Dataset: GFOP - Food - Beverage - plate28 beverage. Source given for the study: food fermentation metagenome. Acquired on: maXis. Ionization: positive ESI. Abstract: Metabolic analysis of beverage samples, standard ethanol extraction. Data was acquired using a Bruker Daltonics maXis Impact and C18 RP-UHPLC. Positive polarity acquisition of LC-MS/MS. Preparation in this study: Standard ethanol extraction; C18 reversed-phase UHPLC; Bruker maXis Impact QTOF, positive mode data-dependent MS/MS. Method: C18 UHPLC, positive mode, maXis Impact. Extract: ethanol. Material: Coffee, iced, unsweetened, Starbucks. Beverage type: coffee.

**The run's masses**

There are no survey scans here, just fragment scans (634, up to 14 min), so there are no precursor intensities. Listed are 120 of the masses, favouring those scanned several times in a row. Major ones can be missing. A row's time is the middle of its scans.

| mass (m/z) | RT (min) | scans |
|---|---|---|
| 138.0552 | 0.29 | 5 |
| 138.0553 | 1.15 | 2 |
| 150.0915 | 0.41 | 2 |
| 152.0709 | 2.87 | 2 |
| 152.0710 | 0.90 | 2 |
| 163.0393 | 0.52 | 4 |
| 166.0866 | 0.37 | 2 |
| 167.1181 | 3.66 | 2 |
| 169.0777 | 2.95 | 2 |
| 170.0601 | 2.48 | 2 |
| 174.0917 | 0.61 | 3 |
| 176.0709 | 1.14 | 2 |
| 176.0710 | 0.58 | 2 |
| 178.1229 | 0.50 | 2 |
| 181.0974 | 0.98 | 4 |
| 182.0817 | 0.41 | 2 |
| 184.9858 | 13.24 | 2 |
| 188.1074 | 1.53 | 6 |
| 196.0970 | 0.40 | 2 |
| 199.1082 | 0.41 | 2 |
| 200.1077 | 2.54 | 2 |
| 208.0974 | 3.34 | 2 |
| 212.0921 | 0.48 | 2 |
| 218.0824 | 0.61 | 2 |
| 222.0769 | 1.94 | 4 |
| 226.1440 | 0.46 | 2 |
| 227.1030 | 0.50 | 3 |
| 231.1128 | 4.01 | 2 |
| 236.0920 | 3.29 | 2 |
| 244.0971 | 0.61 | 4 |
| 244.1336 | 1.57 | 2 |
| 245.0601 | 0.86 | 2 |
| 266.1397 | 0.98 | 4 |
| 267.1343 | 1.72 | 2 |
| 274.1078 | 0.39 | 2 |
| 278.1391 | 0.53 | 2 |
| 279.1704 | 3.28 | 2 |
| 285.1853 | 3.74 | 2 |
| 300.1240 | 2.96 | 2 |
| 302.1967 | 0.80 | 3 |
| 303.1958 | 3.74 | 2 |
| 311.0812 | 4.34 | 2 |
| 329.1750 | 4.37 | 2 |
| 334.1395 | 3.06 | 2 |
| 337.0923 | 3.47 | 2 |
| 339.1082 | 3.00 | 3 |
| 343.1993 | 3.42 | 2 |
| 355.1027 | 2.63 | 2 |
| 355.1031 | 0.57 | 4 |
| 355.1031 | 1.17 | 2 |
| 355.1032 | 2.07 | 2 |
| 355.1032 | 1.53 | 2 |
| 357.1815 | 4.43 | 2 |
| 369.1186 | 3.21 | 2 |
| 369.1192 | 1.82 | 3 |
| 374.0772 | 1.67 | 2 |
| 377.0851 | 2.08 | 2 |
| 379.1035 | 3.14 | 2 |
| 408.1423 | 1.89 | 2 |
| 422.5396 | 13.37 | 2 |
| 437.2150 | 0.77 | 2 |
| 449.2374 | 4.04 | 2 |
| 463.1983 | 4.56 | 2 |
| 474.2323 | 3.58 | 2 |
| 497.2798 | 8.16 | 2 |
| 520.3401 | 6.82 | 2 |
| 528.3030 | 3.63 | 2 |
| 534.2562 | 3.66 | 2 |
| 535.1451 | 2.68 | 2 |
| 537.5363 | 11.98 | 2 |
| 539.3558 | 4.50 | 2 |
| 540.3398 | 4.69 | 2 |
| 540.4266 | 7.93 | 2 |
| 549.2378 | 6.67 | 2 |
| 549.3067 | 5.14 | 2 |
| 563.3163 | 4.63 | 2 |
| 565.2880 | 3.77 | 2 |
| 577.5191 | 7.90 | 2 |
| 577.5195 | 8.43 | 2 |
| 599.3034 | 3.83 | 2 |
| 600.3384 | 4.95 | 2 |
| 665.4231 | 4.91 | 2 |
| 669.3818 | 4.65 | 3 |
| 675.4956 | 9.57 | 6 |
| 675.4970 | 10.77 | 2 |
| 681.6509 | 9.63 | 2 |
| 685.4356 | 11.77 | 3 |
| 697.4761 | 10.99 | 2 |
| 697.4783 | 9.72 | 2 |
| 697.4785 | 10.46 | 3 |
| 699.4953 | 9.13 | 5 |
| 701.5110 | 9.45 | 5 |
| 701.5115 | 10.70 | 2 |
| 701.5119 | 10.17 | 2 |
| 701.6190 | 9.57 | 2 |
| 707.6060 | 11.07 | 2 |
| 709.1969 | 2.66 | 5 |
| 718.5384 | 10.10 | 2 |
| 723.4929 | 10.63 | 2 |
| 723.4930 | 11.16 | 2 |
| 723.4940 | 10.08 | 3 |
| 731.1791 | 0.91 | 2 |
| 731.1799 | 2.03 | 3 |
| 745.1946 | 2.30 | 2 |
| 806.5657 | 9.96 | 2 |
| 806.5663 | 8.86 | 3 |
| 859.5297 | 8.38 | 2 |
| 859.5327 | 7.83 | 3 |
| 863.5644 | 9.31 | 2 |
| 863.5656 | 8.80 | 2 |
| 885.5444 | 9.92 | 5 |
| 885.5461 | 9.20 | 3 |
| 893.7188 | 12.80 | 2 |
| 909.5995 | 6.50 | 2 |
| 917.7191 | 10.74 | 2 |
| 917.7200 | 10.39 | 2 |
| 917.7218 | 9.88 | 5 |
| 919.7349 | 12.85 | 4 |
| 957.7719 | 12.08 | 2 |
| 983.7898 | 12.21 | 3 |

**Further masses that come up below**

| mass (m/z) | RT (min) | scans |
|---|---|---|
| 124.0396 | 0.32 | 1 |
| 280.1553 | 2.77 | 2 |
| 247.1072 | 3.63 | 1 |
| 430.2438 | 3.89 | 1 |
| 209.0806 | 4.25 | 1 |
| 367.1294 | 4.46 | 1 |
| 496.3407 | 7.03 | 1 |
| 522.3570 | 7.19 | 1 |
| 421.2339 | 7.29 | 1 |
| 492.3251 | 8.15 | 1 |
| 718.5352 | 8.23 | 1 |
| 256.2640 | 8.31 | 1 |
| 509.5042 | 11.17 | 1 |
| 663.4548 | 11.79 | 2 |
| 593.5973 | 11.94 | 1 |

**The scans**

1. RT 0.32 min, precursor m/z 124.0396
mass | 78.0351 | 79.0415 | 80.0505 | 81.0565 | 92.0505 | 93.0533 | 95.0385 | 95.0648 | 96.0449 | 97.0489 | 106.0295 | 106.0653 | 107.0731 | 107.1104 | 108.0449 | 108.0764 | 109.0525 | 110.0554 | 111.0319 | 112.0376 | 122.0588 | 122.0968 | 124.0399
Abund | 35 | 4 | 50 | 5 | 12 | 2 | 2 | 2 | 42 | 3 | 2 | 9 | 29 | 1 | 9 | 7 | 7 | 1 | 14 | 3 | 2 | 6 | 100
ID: Likely nicotinic acid, O=C(O)c1cccnc1 (C6H5NO2, [M+H]+).

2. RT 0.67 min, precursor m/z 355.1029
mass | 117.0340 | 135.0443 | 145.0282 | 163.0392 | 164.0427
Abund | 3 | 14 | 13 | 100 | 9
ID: [M+H]+, C16H18O9, O=C(C=Cc1ccc(O)c(O)c1)OC1CC(O)(C(=O)O)CC(O)C1O, Chlorogenic Acid [level 2] Could also be Cryptochlorogenic acid (O=C(C=Cc1ccc(O)c(O)c1)OC1C(O)CC(O)(C(=O)O)CC1O). (Organic oxygen compounds > Organooxygen compounds).
Annotated peaks: 117.0340 = C8H5O+; 135.0443 = C8H7O2+; 145.0282 = C9H5O2+; 163.0392 = C9H7O3+

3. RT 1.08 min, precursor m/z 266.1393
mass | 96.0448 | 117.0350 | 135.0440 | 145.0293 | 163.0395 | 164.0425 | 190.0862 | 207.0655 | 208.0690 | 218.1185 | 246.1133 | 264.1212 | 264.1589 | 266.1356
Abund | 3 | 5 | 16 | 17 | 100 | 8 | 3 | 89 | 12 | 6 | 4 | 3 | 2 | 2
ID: [M]+ of C14H20NO4. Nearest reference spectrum Caffeoylcholine, C[N+](C)(C)CCOC(=O)C=Cc1ccc(O)c(O)c1; the fit is partial, so an isomer is as likely.
Annotated peaks: 135.0440 = C8H7O2+; 145.0293 = C9H5O2+; 163.0395 = C9H7O3+; 207.0655 = C11H11O4+ (C3H9N lost)

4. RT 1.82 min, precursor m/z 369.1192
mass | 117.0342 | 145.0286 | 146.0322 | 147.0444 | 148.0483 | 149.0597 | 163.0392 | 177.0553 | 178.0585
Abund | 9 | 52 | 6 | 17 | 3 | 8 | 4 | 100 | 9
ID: [M+H]+ of C17H20O9: 3-O-Feruloylquinic acid, COc1cc(C=CC(=O)OC2CC(O)(C(=O)O)CC(O)C2O)ccc1O, or an isomer much like it. Confidence 0.95. Class: Organooxygen compounds.
Candidates for C17H20O9 [M+H]+, with the chance of each: 3-O-Feruloylquinic acid, COc1cc(C=CC(=O)OC2CC(O)(C(=O)O)CC(O)C2O)ccc1O: 0.41; COc1ccc(C=CC(=O)OC2CC(O)(C(=O)O)CC(O)C2O)cc1O: 0.08; 4-Feruloylquinic acid, COc1cc(C=CC(=O)OC2C(O)CC(O)(C(=O)O)CC2O)ccc1O: 0.04; something else: 0.47
Annotated peaks: 117.0342 = C8H5O+; 145.0286 = C9H5O2+; 147.0444 = C9H7O2+; 149.0597 = C9H9O2+; 177.0553 = C10H9O3+

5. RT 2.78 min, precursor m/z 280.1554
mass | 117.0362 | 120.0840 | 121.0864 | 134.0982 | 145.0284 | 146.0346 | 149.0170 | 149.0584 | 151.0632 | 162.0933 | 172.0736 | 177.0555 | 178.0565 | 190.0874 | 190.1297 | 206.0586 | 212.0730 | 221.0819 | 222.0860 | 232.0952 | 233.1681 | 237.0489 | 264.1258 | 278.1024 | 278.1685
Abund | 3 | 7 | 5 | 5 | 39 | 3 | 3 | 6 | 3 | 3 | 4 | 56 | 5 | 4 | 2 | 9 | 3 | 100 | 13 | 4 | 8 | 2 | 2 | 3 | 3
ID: Likely Feruloylcholine, COc1cc(C=CC(=O)OCC[N+](C)(C)C)ccc1O (C15H22NO4, [M]+). Confidence 0.76. Class: Cinnamic acids and derivatives.
Candidates for C15H22NO4 [M]+, with the chance of each: Feruloylcholine, COc1cc(C=CC(=O)OCC[N+](C)(C)C)ccc1O: 0.76; COc1ccc(C=CC(=O)OCC[N+](C)(C)C)cc1O: 0.05; something else: 0.19
Annotated peaks: 121.0864 = C5H13O3+; 145.0284 = C9H5O2+; 177.0555 = C10H9O3+ feruloyl acylium; 221.0819 = C12H13O4+ from *CCOC(=O)C=Cc1ccc(O)c(OC)c1

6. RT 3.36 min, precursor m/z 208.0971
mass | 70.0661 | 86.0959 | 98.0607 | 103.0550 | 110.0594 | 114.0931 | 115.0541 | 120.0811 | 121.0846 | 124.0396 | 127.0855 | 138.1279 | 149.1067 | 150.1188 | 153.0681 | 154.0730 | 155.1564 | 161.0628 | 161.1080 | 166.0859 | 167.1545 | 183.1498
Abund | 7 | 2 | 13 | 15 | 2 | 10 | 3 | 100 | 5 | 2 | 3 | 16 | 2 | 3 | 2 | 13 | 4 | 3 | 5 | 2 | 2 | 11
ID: Likely N-acetylphenylalanine, CC(=O)NC(Cc1ccccc1)C(=O)O (C11H13NO3, [M+H]+). Confidence 0.72.
Candidates for C11H13NO3 [M+H]+, with the chance of each: N-acetylphenylalanine, CC(=O)NC(Cc1ccccc1)C(=O)O: 0.72; something else: 0.28
Annotated peaks: 70.0661 = C4H8N+; 98.0607 = C5H8NO+; 103.0550 = C8H7+; 120.0811 = C8H10N+ phenylalanine immonium

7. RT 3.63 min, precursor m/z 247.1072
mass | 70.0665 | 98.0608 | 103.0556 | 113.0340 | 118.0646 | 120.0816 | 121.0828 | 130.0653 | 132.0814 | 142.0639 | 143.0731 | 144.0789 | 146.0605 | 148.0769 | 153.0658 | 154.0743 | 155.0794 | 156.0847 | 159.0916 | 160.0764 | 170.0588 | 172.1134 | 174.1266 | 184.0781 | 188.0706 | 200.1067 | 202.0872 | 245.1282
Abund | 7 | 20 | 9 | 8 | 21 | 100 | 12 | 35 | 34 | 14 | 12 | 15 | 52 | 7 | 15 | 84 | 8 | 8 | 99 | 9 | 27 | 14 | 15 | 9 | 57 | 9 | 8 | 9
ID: N-Acetyltryptophan, CC(=O)NC(Cc1c[nH]c2ccccc12)C(=O)O; C13H14N2O3, [M+H]+. No standard was run. Confidence 0.94. Class: Carboxylic acids and derivatives.
Candidates for C13H14N2O3 [M+H]+, with the chance of each: N-Acetyltryptophan, CC(=O)NC(Cc1c[nH]c2ccccc12)C(=O)O: 0.94; something else: 0.06
Annotated peaks: 98.0608 = C5H8NO+; 113.0340 = C4H5N2O2+; 118.0646 = C8H8N+ from *c1c[nH]c2ccccc12; 120.0816 = C8H10N+; 130.0653 = C9H8N+ indolylmethyl (quinolinium); 132.0814 = C9H10N+ from *Cc1c[nH]c2ccccc12; 143.0731 = C10H9N+•; 146.0605 = C9H8NO+; 153.0658 = C7H9N2O2+ (C6H6O lost); 154.0743 = C7H10N2O2+•; 159.0916 = C10H11N2+ tryptophan immonium; 160.0764 = C10H10NO+ (C3H5NO2 lost); 188.0706 = C11H10NO2+ from *C(Cc1c[nH]c2ccccc12)C(=O)O; 202.0872 = C12H12NO2+ (CH3NO lost)

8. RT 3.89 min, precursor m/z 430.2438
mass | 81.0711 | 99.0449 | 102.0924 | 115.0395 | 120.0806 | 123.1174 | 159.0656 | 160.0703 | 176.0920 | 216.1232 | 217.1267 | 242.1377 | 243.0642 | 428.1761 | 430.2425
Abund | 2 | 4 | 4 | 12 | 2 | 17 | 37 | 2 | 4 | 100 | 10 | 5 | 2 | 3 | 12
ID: Likely COC(=O)CCC(=O)OCCN1C(C)(C)CC(OC(=O)CCC(=O)OC)CC1(C)C (C21H35NO8, [M+H]+). Confidence 0.78. Class: Carboxylic acids and derivatives.
Candidates for C21H35NO8 [M+H]+, with the chance of each: COC(=O)CCC(=O)OCCN1C(C)(C)CC(OC(=O)CCC(=O)OC)CC1(C)C: 0.78; something else: 0.22
Annotated peaks: 99.0449 = C5H7O2+; 115.0395 = C5H7O3+ from *C(=O)CCC(=O)OC; 123.1174 = C9H15+; 159.0656 = C7H11O4+ from *CCOC(=O)CCC(=O)OC; 176.0920 = C7H14NO4+; 216.1232 = C10H18NO4+; 430.2425 = precursor

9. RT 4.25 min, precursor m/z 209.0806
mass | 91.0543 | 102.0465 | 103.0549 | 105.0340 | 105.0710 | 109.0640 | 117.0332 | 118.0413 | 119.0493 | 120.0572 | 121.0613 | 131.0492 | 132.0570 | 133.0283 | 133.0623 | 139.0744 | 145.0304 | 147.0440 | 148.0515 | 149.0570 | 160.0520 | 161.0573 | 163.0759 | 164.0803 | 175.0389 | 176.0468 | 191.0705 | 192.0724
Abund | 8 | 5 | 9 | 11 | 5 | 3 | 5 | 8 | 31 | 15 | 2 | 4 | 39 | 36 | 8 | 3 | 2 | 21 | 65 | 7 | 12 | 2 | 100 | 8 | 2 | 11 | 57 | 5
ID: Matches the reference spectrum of 3,4-Dimethoxycinnamic acid. Formula C11H12O4, ion [M+H]+, structure COc1ccc(C=CC(=O)O)cc1OC.
Annotated peaks: 91.0543 = C7H7+ benzyl/tropylium; 103.0549 = C8H7+; 105.0340 = C7H5O+; 117.0332 = C8H5O+ (C3H8O3 lost); 119.0493 = C8H7O+ (C3H6O3 lost); 120.0572 = C8H8O+•; 131.0492 = C9H7O+ (C2H6O3 lost); 132.0570 = C9H8O+•; 133.0283 = C8H5O2+ (C3H8O2 lost); 147.0440 = C9H7O2+ coumaroyl acylium; 148.0515 = C9H8O2+•; 160.0520 = C10H8O2+•; 163.0759 = C10H11O2+ (CH2O2 lost); 175.0389 = C10H7O3+; 176.0468 = C10H8O3+•; 191.0705 = C11H11O3+ (H2O lost)

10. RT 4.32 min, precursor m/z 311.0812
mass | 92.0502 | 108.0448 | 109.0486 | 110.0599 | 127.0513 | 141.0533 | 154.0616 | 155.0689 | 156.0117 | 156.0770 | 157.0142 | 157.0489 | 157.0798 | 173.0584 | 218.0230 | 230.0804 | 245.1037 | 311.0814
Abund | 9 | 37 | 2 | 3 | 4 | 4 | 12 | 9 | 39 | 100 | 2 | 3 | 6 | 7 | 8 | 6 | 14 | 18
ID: Likely Sulfadimethoxine, COc1cc(NS(=O)(=O)c2ccc(N)cc2)nc(OC)n1 (C12H14N4O4S, [M+H]+). Confidence 0.79. Class: Benzene and substituted derivatives.
Candidates for C12H14N4O4S [M+H]+, with the chance of each: Sulfadimethoxine, COc1cc(NS(=O)(=O)c2ccc(N)cc2)nc(OC)n1: 0.79; sulphamoprine, COc1cc(OC)nc(NS(=O)(=O)c2ccc(N)cc2)n1: 0.09; Sulfadoxine, COc1ncnc(NS(=O)(=O)c2ccc(N)cc2)c1OC: 0.05; something else: 0.07
Annotated peaks: 92.0502 = C6H6N+ from *c1ccc(N)cc1; 108.0448 = C6H6NO+; 154.0616 = C6H8N3O2+ from *Nc1cc(OC)nc(OC)n1; 156.0117 = C6H6NO2S+ from *S(=O)(=O)c1ccc(N)cc1; 156.0770 = C6H10N3O2+ from *Nc1cc(OC)nc(OC)n1; 218.0230 = C6H8N3O4S+ from *S(=O)(=O)Nc1cc(OC)nc(OC)n1; 245.1037 = C12H13N4O2+ (H2O2S lost); 311.0814 = precursor

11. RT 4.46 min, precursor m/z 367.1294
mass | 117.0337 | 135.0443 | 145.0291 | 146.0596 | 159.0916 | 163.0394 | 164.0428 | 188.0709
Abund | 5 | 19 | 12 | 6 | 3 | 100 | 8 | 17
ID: Neutral formula C20H18N2O5 ([M+H]+); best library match N-Caffeoyltryptophan, SMILES O=C(C=Cc1ccc(O)c(O)c1)NC(Cc1c[nH]c2ccccc12)C(=O)O.
Annotated peaks: 117.0337 = C8H5O+; 135.0443 = C8H7O2+ from *C=Cc1ccc(O)c(O)c1; 145.0291 = C9H5O2+; 146.0596 = C9H8NO+; 159.0916 = C10H11N2+ tryptophan immonium; 163.0394 = C9H7O3+ caffeoyl acylium; 188.0709 = C11H10NO2+ from *C(Cc1c[nH]c2ccccc12)C(=O)O

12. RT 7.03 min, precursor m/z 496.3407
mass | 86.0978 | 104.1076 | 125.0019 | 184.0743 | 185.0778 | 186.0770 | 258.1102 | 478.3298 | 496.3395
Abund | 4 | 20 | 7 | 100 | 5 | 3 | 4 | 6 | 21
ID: [M+H]+ of LPC 16:0, C24H50NO7P (rule-based lipid annotation).
Annotated peaks: 104.1076 = C5H14NO+; 184.0743 = C5H15NO4P+; 258.1102 = C8H21NO6P+; 478.3298 = C24H49NO6P+ (H2O lost); 496.3395 = precursor

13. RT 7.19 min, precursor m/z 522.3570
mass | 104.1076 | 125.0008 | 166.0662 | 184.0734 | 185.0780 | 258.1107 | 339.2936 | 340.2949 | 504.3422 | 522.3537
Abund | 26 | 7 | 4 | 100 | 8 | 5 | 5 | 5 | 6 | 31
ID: [M+H]+ of LPC 18:1, C26H52NO7P (rule-based lipid annotation). The chain is known only by its carbons and double bonds.
Annotated peaks: 104.1076 = C5H14NO+; 125.0008 = C2H6O4P+; 184.0734 = C5H15NO4P+; 258.1107 = C8H21NO6P+; 522.3537 = precursor

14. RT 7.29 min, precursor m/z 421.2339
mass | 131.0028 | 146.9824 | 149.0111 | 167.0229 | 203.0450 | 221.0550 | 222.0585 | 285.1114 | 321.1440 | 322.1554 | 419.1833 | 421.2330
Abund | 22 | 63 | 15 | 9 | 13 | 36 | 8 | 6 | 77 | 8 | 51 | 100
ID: Tri(butoxyethyl)phosphate, CCCCOCCOP(=O)(OCCOCCCC)OCCOCCCC; C18H39O7P, [M+Na]+. No standard was run. Confidence 0.90. Class: Organic phosphoric acids and derivatives.
Candidates for C18H39O7P [M+Na]+, with the chance of each: Tri(butoxyethyl)phosphate, CCCCOCCOP(=O)(OCCOCCCC)OCCOCCCC: 0.90; something else: 0.10
Annotated peaks: 146.9824 = C2H5NaO4P+; 203.0450 = C6H13NaO4P+; 221.0550 = C6H15NaO5P+; 285.1114 = C10H22O7P+; 321.1440 = C12H27NaO6P+; 421.2330 = precursor

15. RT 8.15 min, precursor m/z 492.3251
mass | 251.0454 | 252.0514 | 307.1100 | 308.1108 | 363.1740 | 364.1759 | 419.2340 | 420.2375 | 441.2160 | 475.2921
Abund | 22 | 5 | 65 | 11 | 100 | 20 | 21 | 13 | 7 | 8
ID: Tentatively bis(2,4-ditert-butylphenyl) hydrogen phosphate, CC(C)(C)c1ccc(OP(=O)(O)Oc2ccc(C(C)(C)C)cc2C(C)(C)C)c(C(C)(C)C)c1 (C28H43O4P, [M+NH4]+). Confidence 0.64.
Candidates for C28H43O4P [M+NH4]+, with the chance of each: bis(2,4-ditert-butylphenyl) hydrogen phosphate, CC(C)(C)c1ccc(OP(=O)(O)Oc2ccc(C(C)(C)C)cc2C(C)(C)C)c(C(C)(C)C)c1: 0.64; bis(2,6-ditert-butylphenyl) hydrogen phosphate, CC(C)(C)c1cccc(C(C)(C)C)c1OP(=O)(O)Oc1c(C(C)(C)C)cccc1C(C)(C)C: 0.04; bis(3,5-ditert-butylphenyl) hydrogen phosphate, CC(C)(C)c1cc(OP(=O)(O)Oc2cc(C(C)(C)C)cc(C(C)(C)C)c2)cc(C(C)(C)C)c1: 0.03; something else: 0.29
Annotated peaks: 307.1100 = C16H20O4P+; 363.1740 = C20H28O4P+; 419.2340 = C24H36O4P+ (C4H11N lost)

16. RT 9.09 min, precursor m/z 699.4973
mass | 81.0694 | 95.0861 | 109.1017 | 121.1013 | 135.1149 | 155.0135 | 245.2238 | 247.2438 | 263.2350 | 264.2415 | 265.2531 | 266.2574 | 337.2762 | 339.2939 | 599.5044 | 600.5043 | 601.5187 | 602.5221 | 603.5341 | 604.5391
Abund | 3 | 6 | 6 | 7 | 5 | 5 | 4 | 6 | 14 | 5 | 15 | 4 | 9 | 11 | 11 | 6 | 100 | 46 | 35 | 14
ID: Lipid PA 36:3 (C39H71O8P, [M+H]+); chains and positions are not fixed. Confidence 0.96.
Annotated peaks: 95.0861 = C7H11+; 109.1017 = C8H13+; 121.1013 = C9H13+; 265.2531 = C18H33O+; 599.5044 = C39H67O4+; 601.5187 = C39H69O4+ (H3PO4 lost); 603.5341 = C39H71O4+ (HO4P lost)

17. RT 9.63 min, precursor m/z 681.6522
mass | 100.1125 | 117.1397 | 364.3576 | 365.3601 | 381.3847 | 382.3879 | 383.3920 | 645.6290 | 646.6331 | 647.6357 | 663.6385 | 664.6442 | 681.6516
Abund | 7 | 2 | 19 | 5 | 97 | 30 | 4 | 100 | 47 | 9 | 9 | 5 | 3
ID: [M+H]+ of C42H84N2O4; a weak lead is CCCCCCC(O)CCCCCCCCCCC(=O)NCCCCCCNC(=O)CCCCCCCCCCC(O)CCCCCC or something close to it. Confidence 0.51. Class: Fatty Acyls.
Annotated peaks: 100.1125 = C6H14N+; 364.3576 = C24H46NO+; 381.3847 = C24H49N2O+; 645.6290 = C42H81N2O2+ (2 H2O lost); 663.6385 = C42H83N2O3+ (H2O lost); 681.6516 = precursor

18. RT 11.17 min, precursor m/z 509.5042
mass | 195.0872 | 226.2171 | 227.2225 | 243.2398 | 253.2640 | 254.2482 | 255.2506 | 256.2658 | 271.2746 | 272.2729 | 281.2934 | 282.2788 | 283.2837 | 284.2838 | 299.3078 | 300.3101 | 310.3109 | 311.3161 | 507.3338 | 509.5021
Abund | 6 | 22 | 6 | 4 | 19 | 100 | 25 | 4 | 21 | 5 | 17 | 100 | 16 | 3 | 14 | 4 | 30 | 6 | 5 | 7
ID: [M+H]+ of C32H64N2O2; a weak lead is N-[2-(tetradecanoylamino)ethyl]hexadecanamide, CCCCCCCCCCCCCCCC(=O)NCCNC(=O)CCCCCCCCCCCCC or something close to it. Confidence 0.50. Class: Fatty Acyls.
Annotated peaks: 226.2171 = C14H28NO+; 253.2640 = C16H33N2+; 254.2482 = C16H32NO+; 271.2746 = C16H35N2O+; 282.2788 = C18H36NO+; 310.3109 = C20H40NO+; 509.5021 = precursor

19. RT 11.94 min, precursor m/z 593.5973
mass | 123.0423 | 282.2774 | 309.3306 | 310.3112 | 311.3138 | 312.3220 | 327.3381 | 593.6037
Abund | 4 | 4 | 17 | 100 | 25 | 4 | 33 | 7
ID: Likely CCCCCCCCCCCCCCCCCC(=O)NCCNC(=O)CCCCCCCCCCCCCCCCC or a close isomer (C38H76N2O2, [M+H]+). Confidence 0.75. Class: Fatty Acyls.
Annotated peaks: 310.3112 = C20H40NO+; 327.3381 = C20H43N2O+; 593.6037 = precursor

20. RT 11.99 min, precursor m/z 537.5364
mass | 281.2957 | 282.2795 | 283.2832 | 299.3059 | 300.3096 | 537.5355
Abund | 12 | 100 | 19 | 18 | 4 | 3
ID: [M+H]+ of C34H68N2O2; a weak lead is N-[2-(hexadecanoylamino)ethyl]hexadecanamide, CCCCCCCCCCCCCCCC(=O)NCCNC(=O)CCCCCCCCCCCCCCC or something close to it. Confidence 0.68. Class: Fatty Acyls.
Annotated peaks: 281.2957 = C18H37N2+; 282.2795 = C18H36NO+; 299.3059 = C18H39N2O+; 537.5355 = precursor

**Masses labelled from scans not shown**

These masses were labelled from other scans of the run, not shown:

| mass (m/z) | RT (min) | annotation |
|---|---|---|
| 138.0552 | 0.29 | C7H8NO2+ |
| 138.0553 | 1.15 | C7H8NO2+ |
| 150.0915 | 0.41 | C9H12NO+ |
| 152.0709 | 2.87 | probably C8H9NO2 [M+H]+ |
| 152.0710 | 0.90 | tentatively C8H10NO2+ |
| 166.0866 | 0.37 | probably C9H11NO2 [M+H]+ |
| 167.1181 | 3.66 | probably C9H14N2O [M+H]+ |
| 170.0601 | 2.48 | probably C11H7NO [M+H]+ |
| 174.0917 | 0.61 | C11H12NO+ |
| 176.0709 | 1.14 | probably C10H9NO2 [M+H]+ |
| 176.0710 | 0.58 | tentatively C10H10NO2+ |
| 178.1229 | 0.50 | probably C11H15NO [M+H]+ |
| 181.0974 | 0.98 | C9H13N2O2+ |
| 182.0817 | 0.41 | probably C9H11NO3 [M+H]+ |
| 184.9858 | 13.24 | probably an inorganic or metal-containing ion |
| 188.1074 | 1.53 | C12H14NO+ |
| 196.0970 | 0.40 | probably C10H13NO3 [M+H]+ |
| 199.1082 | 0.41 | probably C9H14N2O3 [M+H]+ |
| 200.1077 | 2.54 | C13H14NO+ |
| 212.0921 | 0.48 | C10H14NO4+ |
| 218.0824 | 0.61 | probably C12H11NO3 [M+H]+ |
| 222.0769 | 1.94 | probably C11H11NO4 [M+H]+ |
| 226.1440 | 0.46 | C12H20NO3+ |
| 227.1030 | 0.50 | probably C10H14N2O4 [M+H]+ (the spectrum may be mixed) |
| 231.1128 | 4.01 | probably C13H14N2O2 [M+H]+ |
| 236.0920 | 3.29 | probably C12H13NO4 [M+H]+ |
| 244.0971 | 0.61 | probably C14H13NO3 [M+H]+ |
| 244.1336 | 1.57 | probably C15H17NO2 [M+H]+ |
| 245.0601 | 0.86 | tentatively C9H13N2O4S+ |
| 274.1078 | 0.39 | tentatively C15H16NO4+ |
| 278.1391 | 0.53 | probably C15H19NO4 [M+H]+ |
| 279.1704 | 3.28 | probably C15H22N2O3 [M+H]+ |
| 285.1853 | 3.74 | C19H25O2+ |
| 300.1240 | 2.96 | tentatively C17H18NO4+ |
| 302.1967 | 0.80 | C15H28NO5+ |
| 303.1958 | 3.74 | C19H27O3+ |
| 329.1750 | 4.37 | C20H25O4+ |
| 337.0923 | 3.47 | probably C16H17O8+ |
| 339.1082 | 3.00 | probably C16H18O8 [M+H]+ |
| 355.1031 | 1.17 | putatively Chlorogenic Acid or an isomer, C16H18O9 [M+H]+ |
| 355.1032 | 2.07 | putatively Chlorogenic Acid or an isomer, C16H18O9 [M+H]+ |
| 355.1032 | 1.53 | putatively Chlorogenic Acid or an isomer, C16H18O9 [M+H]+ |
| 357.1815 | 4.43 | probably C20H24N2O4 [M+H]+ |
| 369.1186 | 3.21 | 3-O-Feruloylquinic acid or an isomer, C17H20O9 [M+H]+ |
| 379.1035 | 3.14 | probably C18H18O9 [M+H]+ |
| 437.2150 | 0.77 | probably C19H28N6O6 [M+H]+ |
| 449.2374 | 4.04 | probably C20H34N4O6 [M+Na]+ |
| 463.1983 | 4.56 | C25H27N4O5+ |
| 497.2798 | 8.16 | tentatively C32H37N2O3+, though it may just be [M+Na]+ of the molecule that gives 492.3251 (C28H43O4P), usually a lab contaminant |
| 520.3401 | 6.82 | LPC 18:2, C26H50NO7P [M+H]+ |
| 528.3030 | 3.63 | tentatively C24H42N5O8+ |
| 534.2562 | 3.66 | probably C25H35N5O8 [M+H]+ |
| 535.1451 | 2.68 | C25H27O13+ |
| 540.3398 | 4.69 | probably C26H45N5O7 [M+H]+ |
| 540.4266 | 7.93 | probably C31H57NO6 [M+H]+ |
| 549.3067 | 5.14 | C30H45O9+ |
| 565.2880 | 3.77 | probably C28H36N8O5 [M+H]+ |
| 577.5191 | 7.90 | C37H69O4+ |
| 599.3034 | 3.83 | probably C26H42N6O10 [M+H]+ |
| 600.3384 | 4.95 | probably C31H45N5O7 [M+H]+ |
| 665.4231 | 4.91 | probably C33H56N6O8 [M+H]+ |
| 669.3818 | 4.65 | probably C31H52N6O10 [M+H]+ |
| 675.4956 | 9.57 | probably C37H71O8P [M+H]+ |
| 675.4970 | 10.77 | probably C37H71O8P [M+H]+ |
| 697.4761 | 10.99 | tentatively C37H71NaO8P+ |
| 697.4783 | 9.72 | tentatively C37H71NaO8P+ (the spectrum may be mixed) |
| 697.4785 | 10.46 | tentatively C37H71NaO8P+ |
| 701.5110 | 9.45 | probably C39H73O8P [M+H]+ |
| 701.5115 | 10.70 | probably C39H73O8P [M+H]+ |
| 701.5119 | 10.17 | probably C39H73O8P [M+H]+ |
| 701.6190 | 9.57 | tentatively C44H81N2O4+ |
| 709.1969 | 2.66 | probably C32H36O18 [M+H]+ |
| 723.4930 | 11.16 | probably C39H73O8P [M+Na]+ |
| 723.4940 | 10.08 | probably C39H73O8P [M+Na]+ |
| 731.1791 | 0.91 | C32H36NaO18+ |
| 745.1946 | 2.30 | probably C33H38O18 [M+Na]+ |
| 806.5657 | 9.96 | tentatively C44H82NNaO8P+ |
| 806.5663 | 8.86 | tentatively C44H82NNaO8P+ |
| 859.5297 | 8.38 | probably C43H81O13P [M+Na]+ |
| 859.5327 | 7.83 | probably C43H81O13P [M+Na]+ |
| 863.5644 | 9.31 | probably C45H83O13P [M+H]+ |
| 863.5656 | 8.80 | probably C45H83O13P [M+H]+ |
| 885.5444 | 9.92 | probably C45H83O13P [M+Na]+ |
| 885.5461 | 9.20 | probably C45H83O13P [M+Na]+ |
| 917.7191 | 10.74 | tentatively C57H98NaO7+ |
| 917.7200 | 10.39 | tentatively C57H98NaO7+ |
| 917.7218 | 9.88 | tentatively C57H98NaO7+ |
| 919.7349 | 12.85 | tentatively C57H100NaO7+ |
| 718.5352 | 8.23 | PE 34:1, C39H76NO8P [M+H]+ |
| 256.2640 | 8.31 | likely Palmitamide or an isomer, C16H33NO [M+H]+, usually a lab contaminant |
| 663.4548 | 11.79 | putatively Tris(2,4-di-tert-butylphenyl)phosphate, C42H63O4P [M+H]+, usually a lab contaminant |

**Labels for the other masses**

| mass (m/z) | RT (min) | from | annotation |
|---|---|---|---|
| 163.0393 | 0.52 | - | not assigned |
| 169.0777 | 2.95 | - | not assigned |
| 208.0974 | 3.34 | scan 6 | likely N-acetylphenylalanine, C11H13NO3 [M+H]+ |
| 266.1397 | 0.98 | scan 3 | tentatively Caffeoylcholine or an isomer, C14H20NO4 [M]+ |
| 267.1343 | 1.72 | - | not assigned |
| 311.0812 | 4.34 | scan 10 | likely Sulfadimethoxine, C12H14N4O4S [M+H]+, often an added standard |
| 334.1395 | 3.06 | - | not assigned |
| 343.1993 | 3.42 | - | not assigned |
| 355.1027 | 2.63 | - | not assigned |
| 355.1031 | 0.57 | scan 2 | putatively Chlorogenic Acid or an isomer, C16H18O9 [M+H]+ |
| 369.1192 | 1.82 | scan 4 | 3-O-Feruloylquinic acid or an isomer, C17H20O9 [M+H]+ |
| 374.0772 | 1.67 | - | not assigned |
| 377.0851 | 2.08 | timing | probably [M+Na]+ of the molecule that gives 355.1032 (putatively Chlorogenic Acid or an isomer) |
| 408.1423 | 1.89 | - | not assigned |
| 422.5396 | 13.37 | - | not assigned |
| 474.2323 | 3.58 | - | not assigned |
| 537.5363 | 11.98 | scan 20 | tentatively N-[2-(hexadecanoylamino)ethyl]hexadecanamide or an isomer, C34H68N2O2 [M+H]+, usually a lab contaminant |
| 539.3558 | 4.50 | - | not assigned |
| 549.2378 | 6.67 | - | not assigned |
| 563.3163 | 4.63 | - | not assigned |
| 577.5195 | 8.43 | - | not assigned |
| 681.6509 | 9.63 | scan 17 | tentatively CCCCCCC(O)CCCCCCCCCCC(=O)NCCCCCCNC(=O)CCCCCCCCCCC(O)CCCCCC or an isomer, C42H84N2O4 [M+H]+, usually a lab contaminant |
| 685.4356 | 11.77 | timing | probably [M+Na]+ of the molecule that gives 663.4548 (putatively Tris(2,4-di-tert-butylphenyl)phosphate), usually a lab contaminant |
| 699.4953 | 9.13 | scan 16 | PA 36:3, C39H71O8P [M+H]+ |
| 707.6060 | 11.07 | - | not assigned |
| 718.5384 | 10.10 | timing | probably [M+NH4]+ of the molecule that gives 701.5119 (C39H73O8P) |
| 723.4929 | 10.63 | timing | probably [M+Na]+ of the molecule that gives 701.5115 (C39H73O8P) |
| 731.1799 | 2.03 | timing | probably [2M+Na]+ of the molecule that gives 355.1032 (putatively Chlorogenic Acid or an isomer) |
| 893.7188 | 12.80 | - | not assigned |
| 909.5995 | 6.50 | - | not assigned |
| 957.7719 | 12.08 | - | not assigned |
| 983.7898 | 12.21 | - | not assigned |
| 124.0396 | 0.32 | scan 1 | likely nicotinic acid, C6H5NO2 [M+H]+ |
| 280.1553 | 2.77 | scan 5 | likely Feruloylcholine, C15H22NO4 [M]+ |
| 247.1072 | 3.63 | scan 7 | N-Acetyltryptophan, C13H14N2O3 [M+H]+ |
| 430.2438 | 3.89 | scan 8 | likely COC(=O)CCC(=O)OCCN1C(C)(C)CC(OC(=O)CCC(=O)OC)CC1(C)C, C21H35NO8 [M+H]+, usually a lab contaminant |
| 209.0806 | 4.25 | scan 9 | putatively 3,4-Dimethoxycinnamic acid, C11H12O4 [M+H]+ |
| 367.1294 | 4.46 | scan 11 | putatively N-Caffeoyltryptophan, C20H18N2O5 [M+H]+ |
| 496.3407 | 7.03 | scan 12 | LPC 16:0, C24H50NO7P [M+H]+ |
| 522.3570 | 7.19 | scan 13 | LPC 18:1, C26H52NO7P [M+H]+ |
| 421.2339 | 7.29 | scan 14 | Tri(butoxyethyl)phosphate, C18H39O7P [M+Na]+, usually a lab contaminant |
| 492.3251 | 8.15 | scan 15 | tentatively bis(2,4-ditert-butylphenyl) hydrogen phosphate, C28H43O4P [M+NH4]+, usually a lab contaminant |
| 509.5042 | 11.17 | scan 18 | tentatively N-[2-(tetradecanoylamino)ethyl]hexadecanamide or an isomer, C32H64N2O2 [M+H]+, usually a lab contaminant |
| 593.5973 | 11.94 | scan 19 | likely CCCCCCCCCCCCCCCCCC(=O)NCCNC(=O)CCCCCCCCCCCCCCCCC or an isomer, C38H76N2O2 [M+H]+, usually a lab contaminant |

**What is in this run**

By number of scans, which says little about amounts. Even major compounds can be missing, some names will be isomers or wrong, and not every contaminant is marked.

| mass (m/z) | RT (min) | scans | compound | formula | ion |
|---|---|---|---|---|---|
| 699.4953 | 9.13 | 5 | PA 36:3 | C39H71O8P | [M+H]+ |
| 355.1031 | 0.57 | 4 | putatively Chlorogenic Acid or an isomer | C16H18O9 | [M+H]+ |
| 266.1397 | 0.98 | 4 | tentatively Caffeoylcholine or an isomer | C14H20NO4 | [M]+ |
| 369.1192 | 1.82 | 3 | 3-O-Feruloylquinic acid or an isomer | C17H20O9 | [M+H]+ |
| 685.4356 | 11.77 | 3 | putatively Tris(2,4-di-tert-butylphenyl)phosphate, usually a lab contaminant | C42H63O4P | probably [M+Na]+ |
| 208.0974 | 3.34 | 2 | likely N-acetylphenylalanine | C11H13NO3 | [M+H]+ |
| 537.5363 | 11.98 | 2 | tentatively N-[2-(hexadecanoylamino)ethyl]hexadecanamide or an isomer, usually a lab contaminant | C34H68N2O2 | [M+H]+ |
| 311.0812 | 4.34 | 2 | likely Sulfadimethoxine, often an added standard | C12H14N4O4S | [M+H]+ |
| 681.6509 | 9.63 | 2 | tentatively CCCCCCC(O)CCCCCCCCCCC(=O)NCCCCCCNC(=O)CCCCCCCCCCC(O)CCCCCC or an isomer, usually a lab contaminant | C42H84N2O4 | [M+H]+ |
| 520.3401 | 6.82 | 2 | LPC 18:2 | C26H50NO7P | [M+H]+ |
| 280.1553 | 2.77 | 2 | likely Feruloylcholine | C15H22NO4 | [M]+ |
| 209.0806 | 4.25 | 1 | putatively 3,4-Dimethoxycinnamic acid | C11H12O4 | [M+H]+ |
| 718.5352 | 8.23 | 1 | PE 34:1 | C39H76NO8P | [M+H]+ |
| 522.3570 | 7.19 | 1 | LPC 18:1 | C26H52NO7P | [M+H]+ |
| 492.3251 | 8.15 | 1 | tentatively bis(2,4-ditert-butylphenyl) hydrogen phosphate, usually a lab contaminant | C28H43O4P | [M+NH4]+ |
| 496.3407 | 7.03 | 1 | LPC 16:0 | C24H50NO7P | [M+H]+ |
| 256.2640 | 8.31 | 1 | likely Palmitamide or an isomer, usually a lab contaminant | C16H33NO | [M+H]+ |
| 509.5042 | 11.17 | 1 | tentatively N-[2-(tetradecanoylamino)ethyl]hexadecanamide or an isomer, usually a lab contaminant | C32H64N2O2 | [M+H]+ |
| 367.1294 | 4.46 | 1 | putatively N-Caffeoyltryptophan | C20H18N2O5 | [M+H]+ |
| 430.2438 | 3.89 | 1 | likely COC(=O)CCC(=O)OCCN1C(C)(C)CC(OC(=O)CCC(=O)OC)CC1(C)C, usually a lab contaminant | C21H35NO8 | [M+H]+ |
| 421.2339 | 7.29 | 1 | Tri(butoxyethyl)phosphate, usually a lab contaminant | C18H39O7P | [M+Na]+ |
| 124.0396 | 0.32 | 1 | likely nicotinic acid | C6H5NO2 | [M+H]+ |
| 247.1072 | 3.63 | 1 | N-Acetyltryptophan | C13H14N2O3 | [M+H]+ |
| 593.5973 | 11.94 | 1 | likely CCCCCCCCCCCCCCCCCC(=O)NCCNC(=O)CCCCCCCCCCCCCCCCC or an isomer, usually a lab contaminant | C38H76N2O2 | [M+H]+ |